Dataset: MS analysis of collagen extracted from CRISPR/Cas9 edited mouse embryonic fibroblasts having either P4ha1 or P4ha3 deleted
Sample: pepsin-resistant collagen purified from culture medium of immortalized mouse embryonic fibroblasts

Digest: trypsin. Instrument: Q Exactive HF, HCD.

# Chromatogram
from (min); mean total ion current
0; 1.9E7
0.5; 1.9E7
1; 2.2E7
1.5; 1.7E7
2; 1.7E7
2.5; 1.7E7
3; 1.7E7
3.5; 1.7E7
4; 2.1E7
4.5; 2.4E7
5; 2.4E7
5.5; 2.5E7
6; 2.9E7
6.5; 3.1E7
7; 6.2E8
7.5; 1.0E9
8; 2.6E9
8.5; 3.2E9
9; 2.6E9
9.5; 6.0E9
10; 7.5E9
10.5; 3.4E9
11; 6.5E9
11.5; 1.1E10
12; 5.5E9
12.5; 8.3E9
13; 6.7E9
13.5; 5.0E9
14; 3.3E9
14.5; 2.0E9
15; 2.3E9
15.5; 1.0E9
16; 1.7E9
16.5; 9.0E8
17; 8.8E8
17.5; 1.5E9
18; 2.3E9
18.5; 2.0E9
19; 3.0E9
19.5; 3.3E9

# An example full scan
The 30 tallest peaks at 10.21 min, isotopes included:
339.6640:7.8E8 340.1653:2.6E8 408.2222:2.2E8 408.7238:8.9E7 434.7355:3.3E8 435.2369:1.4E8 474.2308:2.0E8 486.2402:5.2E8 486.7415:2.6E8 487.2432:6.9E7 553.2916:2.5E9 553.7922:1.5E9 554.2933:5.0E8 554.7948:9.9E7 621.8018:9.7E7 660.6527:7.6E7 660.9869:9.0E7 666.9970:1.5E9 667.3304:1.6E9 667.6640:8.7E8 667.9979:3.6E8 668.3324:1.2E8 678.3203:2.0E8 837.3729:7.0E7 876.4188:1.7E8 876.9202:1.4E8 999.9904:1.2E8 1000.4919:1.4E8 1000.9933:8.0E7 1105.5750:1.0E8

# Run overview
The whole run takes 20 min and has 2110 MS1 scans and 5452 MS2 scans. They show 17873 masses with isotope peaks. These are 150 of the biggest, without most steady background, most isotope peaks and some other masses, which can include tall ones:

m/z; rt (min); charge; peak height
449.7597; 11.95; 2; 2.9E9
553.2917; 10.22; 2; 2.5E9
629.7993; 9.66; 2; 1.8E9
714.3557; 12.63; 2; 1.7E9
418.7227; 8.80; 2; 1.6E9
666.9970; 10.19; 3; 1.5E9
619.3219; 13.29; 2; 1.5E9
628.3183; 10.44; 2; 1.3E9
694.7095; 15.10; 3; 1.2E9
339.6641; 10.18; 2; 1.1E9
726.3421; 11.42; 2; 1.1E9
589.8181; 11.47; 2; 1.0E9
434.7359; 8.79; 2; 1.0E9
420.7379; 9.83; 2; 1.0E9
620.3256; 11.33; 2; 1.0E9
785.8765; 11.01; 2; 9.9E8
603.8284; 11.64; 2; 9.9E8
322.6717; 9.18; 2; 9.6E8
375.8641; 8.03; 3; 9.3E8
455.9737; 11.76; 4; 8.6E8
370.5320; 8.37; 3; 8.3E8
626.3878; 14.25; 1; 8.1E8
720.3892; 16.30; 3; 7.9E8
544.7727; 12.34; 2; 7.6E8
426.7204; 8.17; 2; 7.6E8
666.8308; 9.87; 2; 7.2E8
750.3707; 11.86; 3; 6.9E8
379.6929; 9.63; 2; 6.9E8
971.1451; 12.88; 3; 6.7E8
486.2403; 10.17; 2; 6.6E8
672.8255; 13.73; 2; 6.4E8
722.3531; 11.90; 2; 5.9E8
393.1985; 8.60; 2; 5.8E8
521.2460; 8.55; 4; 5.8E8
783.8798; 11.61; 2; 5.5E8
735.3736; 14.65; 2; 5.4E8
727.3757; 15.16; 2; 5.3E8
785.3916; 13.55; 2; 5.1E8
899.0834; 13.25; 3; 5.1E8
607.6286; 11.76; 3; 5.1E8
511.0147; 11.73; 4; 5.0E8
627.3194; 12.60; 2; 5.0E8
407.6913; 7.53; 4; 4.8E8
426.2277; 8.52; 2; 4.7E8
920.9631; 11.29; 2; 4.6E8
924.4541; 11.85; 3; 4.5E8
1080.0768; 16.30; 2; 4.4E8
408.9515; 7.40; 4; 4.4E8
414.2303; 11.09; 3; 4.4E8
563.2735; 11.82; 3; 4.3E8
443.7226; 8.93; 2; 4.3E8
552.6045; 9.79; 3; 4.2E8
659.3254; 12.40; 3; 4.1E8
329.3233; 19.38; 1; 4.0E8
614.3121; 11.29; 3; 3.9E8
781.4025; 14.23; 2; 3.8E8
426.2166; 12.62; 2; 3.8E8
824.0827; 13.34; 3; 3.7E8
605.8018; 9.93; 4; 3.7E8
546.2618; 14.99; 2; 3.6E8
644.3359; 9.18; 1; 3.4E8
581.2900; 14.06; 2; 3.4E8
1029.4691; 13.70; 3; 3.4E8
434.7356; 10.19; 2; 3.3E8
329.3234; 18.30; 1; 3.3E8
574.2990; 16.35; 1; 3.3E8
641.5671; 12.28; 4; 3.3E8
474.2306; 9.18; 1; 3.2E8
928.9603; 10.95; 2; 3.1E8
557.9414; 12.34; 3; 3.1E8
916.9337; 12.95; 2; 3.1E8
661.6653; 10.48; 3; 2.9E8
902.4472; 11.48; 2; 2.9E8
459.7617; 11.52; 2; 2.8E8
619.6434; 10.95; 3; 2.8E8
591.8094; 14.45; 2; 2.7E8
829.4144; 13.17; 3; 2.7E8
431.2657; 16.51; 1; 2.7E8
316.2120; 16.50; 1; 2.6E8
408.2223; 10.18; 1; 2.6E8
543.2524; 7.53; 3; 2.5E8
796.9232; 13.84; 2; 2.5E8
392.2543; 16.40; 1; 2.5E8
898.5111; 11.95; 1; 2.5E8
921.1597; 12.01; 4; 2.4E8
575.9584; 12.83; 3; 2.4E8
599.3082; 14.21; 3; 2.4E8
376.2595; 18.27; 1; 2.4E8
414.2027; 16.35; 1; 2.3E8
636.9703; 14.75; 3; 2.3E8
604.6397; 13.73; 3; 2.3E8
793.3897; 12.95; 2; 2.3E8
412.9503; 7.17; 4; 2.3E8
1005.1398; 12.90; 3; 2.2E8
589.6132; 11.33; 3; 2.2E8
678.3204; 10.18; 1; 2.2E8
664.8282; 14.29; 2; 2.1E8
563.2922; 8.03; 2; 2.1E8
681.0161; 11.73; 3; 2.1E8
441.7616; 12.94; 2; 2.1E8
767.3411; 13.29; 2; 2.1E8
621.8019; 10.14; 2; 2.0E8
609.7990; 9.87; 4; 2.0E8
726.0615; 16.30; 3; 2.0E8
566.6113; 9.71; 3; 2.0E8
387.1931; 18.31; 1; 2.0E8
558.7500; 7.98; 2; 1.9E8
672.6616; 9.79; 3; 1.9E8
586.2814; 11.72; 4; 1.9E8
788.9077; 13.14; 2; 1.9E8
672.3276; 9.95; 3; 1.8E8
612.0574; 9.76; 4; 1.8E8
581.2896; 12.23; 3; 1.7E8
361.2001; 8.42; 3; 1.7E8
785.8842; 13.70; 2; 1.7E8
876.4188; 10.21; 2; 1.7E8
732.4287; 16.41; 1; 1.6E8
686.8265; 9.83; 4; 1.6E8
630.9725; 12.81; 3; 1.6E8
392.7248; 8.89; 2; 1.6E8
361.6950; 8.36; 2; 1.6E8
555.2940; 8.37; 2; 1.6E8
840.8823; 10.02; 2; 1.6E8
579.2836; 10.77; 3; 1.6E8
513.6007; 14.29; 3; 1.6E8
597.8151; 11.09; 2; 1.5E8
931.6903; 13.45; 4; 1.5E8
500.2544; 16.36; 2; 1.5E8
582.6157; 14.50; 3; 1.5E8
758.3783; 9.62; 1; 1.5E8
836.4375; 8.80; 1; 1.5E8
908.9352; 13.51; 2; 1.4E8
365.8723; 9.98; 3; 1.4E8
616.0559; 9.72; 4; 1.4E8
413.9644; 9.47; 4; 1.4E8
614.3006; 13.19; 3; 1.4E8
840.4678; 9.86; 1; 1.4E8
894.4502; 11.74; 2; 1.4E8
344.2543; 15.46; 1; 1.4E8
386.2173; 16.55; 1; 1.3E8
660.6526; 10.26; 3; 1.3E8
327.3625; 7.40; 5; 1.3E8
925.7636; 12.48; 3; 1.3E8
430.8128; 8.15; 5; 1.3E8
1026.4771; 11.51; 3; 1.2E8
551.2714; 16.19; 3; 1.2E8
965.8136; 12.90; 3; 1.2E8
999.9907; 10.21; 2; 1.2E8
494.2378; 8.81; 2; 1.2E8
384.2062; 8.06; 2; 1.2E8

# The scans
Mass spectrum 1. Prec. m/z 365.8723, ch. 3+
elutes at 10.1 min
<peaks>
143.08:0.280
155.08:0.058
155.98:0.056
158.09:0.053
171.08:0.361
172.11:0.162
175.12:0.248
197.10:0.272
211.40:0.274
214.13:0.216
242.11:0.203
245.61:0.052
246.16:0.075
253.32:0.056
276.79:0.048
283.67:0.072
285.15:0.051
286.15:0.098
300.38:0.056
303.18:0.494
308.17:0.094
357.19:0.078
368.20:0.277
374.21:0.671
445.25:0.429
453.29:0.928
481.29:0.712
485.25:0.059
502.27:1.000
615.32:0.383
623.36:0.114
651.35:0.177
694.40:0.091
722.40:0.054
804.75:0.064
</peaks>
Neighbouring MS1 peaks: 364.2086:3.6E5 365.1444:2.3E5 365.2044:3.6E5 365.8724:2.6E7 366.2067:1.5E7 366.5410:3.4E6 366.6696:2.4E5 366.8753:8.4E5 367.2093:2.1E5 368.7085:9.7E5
Ion assignments:
m/z 175.12: y1 +R
m/z 246.16: y2 +A
m/z 303.18: y3 +G
m/z 374.21: y4 +A
m/z 445.25: y5 +A
m/z 502.27: y6 +G
m/z 615.32: y7 +P[Oxidation]
m/z 308.17: y7^2
m/z 214.13: b2 +GR
m/z 368.20: b4 +PG
m/z 481.29: b5 +L
m/z 651.35: b7 +P[Oxidation]G
m/z 722.40: b8 +A
m/z 158.09: y1-NH3
m/z 286.15: y3-NH3
m/z 357.19: y4-NH3
m/z 485.25: y6-NH3
m/z 197.10: b2-NH3
m/z 453.29: a5
m/z 623.36: a7
m/z 694.40: a8
m/z 143.08: internal-AA
m/z 155.08: internal-PG
m/z 171.08: internal-P[Oxidation]G
m/z 242.11: internal-P[Oxidation]GA
Possible identities: {"GRPGLP[Oxidation]GAAGAR": "highly likely, 90%"}
Source protein: Collagen alpha-1(III) chain (Col3a1, P08121)

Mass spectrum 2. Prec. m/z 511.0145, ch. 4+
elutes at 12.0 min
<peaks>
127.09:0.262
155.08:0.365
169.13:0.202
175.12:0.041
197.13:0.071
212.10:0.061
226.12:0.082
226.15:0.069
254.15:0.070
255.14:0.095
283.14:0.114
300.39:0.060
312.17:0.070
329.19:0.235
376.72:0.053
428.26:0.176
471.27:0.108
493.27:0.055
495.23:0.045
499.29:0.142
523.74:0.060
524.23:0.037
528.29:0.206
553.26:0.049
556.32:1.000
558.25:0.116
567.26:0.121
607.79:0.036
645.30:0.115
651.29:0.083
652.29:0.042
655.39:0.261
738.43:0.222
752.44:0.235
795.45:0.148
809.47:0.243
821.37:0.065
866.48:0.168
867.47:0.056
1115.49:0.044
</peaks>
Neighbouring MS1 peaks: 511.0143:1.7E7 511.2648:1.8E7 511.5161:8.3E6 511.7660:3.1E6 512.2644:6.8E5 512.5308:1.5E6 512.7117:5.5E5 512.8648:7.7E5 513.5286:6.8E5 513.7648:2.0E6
Ion assignments:
m/z 175.12: y1 +R
m/z 329.19: y3 +GP
m/z 428.26: y4 +V
m/z 499.29: y5 +A
m/z 556.32: y6 +G
m/z 655.39: y7 +V
m/z 752.44: y8 +P
m/z 376.72: y8^2
m/z 809.47: y9 +G
m/z 651.29: b6
m/z 821.37: b8 +P[Oxidation]G
m/z 495.23: b10^2 +PA
m/z 523.74: b11^2 +G
m/z 567.26: b12^2 +S
m/z 645.30: b14^2 +VG
m/z 255.14: y2-NH3
m/z 312.17: y3-NH3
m/z 1115.49: b12-H2O
m/z 558.25: b12-H2O^2
m/z 607.79: b13-H2O^2
m/z 127.09: internal-GP-CO
m/z 155.08: internal-GP
m/z 169.13: internal-PV-CO
m/z 197.13: internal-PV
m/z 226.12: internal-GPA
m/z 254.15: internal-VGP
m/z 283.14: internal-GPAG
m/z 652.29: b6+i
Possible identities: {"HGNRGEP[Oxidation]GPAGSVGPVGAVGPR": "more likely than not, 70%", "another sequence or form": "less likely, 30%"}
Source protein: Collagen alpha-2(I) chain (Col1a2, Q01149), if the peptide is right

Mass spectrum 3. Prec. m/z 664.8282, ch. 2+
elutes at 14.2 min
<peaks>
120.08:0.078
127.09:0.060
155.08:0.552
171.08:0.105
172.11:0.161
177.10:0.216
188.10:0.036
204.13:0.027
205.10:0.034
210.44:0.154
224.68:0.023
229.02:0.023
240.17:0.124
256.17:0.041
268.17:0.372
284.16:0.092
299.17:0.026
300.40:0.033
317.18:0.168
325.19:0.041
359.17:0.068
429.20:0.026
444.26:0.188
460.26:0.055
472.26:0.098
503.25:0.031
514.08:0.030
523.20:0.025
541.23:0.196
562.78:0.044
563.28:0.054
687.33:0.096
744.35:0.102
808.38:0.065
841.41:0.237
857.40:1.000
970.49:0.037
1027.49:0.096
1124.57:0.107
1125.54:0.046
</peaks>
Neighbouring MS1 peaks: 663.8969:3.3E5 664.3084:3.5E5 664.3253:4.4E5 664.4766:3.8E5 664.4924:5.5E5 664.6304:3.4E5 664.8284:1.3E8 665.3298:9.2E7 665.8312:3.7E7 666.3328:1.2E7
Ion assignments:
m/z 204.13: y2 +GK
m/z 317.18: y3 +P[Oxidation]
m/z 503.25: y5 +GE
m/z 687.33: y7 +PS
m/z 744.35: y8 +G
m/z 857.40: y9 +P[Oxidation]
m/z 429.20: y9^2
m/z 970.49: y10 +L
m/z 1027.49: y11 +G
m/z 1124.57: y12 +P
m/z 562.78: y12^2
m/z 205.10: b2 +GF
m/z 359.17: b4 +PG
m/z 472.26: b5 +L
m/z 299.17: y3-H2O
m/z 177.10: a2
m/z 444.26: a5
m/z 127.09: internal-PG-CO
m/z 155.08: internal-PG
m/z 171.08: internal-P[Oxidation]G
m/z 268.17: internal-PGL
m/z 284.16: internal-GLP[Oxidation]
m/z 541.23: internal-P[Oxidation]GPSGE
m/z 120.08: imm(F)
m/z 563.28: y12^2+i
Possible identities: {"GFPGLP[Oxidation]GPSGEP[Oxidation]GK": "highly likely, 90%"}
Source protein: Collagen alpha-1(I) chain (Col1a1, P11087) (or a close relative)

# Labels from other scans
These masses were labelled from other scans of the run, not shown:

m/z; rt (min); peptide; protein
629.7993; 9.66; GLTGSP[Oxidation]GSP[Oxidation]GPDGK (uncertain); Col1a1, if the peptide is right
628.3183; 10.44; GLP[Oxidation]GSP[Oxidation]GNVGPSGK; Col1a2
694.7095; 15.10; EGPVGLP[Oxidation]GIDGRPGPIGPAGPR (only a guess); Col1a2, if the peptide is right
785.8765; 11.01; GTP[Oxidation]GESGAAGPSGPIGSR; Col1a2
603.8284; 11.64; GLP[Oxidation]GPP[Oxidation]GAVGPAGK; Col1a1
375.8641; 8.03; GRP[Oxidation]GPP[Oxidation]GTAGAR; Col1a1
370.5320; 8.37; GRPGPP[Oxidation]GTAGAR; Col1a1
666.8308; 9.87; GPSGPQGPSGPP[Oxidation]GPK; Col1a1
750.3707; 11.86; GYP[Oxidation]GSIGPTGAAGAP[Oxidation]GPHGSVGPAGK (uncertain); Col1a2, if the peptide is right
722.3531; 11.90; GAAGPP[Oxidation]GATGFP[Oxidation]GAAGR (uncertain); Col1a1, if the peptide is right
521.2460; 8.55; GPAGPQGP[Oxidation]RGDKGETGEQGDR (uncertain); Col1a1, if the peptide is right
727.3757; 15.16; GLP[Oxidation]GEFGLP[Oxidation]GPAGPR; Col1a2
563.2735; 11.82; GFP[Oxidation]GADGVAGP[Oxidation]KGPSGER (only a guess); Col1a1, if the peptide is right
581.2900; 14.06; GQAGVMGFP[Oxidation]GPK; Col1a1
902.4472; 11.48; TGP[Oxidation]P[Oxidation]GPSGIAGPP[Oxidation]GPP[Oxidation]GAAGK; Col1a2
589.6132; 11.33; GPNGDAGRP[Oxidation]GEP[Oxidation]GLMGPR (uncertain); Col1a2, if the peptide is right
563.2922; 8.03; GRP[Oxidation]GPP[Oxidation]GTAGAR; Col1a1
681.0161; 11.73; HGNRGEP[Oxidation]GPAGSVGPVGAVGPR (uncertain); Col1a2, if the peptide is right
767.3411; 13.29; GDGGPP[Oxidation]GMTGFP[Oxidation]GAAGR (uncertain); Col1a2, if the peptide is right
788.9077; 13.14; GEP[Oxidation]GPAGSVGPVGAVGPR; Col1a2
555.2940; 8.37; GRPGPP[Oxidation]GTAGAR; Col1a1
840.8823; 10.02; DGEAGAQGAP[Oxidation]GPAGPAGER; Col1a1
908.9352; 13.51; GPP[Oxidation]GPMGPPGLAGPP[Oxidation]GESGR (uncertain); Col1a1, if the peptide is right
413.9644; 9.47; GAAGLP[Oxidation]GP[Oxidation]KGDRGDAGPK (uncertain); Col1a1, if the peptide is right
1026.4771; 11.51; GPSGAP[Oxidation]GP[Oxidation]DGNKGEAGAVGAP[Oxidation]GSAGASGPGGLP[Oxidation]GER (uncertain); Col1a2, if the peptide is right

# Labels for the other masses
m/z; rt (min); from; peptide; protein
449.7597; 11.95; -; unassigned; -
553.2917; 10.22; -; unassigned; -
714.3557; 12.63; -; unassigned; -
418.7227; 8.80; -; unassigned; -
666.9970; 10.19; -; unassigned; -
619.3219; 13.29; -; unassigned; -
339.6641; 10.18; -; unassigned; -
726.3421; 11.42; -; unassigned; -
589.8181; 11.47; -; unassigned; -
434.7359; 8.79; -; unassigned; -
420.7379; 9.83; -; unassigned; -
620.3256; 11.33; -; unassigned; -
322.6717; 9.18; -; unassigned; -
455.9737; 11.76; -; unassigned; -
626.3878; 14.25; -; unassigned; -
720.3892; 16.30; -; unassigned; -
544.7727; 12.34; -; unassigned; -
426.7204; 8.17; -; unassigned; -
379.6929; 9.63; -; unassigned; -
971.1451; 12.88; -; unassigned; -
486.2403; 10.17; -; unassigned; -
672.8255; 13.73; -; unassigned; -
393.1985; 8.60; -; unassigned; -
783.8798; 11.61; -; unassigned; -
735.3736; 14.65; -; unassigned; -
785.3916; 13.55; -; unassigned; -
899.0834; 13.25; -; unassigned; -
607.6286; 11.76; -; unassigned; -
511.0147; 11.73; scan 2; HGNRGEP[Oxidation]GPAGSVGPVGAVGPR (uncertain); Col1a2, if the peptide is right
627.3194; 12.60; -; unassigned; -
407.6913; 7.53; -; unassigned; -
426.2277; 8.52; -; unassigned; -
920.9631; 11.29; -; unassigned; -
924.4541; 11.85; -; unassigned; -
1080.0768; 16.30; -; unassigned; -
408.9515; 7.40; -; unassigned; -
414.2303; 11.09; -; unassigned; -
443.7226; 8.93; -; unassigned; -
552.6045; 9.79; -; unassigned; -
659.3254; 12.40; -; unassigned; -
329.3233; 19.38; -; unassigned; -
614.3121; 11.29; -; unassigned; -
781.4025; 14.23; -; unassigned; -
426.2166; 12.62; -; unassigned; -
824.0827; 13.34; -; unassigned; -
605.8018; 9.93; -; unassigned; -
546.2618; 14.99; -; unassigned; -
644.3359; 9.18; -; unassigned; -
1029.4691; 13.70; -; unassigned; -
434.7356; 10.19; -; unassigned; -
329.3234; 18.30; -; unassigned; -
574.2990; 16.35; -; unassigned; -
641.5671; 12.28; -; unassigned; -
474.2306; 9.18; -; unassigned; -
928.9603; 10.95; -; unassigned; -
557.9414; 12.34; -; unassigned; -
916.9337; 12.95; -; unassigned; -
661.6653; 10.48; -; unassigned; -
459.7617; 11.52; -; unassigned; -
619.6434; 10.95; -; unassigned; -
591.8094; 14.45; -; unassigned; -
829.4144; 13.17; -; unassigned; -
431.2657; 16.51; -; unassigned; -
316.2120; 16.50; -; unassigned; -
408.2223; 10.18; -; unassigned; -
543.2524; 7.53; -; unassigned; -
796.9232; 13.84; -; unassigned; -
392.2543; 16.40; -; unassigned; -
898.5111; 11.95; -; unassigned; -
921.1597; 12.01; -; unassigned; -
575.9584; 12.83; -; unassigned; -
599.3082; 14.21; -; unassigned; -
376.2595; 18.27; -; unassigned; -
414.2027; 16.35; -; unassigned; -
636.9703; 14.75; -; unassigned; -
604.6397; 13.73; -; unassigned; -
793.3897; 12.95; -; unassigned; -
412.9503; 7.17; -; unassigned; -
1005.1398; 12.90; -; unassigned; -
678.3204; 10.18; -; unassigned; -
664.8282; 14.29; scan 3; GFPGLP[Oxidation]GPSGEP[Oxidation]GK; Col1a1 (or a close relative)
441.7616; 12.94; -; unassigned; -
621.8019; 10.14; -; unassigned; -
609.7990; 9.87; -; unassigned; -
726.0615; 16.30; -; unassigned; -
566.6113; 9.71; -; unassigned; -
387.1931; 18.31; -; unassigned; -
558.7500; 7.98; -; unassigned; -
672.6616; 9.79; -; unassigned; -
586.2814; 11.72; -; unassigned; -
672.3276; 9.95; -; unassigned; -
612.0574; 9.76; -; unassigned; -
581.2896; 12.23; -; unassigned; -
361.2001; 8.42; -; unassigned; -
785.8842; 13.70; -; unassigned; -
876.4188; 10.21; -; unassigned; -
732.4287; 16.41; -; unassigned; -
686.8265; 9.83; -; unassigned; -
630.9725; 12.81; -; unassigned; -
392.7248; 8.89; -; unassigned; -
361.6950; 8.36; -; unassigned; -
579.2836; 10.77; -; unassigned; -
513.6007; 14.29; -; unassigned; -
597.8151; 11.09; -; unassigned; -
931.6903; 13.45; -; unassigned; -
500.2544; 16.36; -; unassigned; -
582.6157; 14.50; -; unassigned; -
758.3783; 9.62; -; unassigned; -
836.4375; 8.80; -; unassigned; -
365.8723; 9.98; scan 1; GRPGLP[Oxidation]GAAGAR; Col3a1
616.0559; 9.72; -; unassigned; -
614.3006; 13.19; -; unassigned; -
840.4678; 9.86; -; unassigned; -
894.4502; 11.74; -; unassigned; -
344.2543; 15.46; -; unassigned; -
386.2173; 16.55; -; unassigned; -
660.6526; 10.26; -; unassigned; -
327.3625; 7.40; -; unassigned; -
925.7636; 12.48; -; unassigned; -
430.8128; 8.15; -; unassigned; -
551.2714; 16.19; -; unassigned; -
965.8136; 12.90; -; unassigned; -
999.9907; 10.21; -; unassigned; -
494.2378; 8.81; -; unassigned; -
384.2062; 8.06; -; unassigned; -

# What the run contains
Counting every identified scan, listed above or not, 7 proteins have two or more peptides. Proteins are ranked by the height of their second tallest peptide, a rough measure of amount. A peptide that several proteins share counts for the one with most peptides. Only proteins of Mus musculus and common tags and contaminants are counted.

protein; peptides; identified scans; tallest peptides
Collagen alpha-1(I) chain (Col1a1, P11087); 59; 268; 1.8E9 1.4E9 9.9E8
Collagen alpha-2(I) chain (Col1a2, Q01149); 44; 146; 1.3E9 1.2E9 1.1E9
Collagen alpha-1(III) chain (Col3a1, P08121); 17; 32; 1.4E8 9.1E7 8.0E7
Keratin, type II cytoskeletal 1 (KRT1, P04264, Homo sapiens), a common contaminant; 3; 3; 1.3E7 7.6E6 3.0E6
Collagen alpha-1(II) chain (Col2a1, P28481); 6; 7; 9.1E6 2.9E6 2.2E6
Fibronectin (Fn1, P11276); 4; 4; 5.2E6 2.7E6 1.2E6
Keratin, type I cytoskeletal 10 (KRT10, P13645, Homo sapiens), a common contaminant; 2; 2; 3.7E6 1.6E6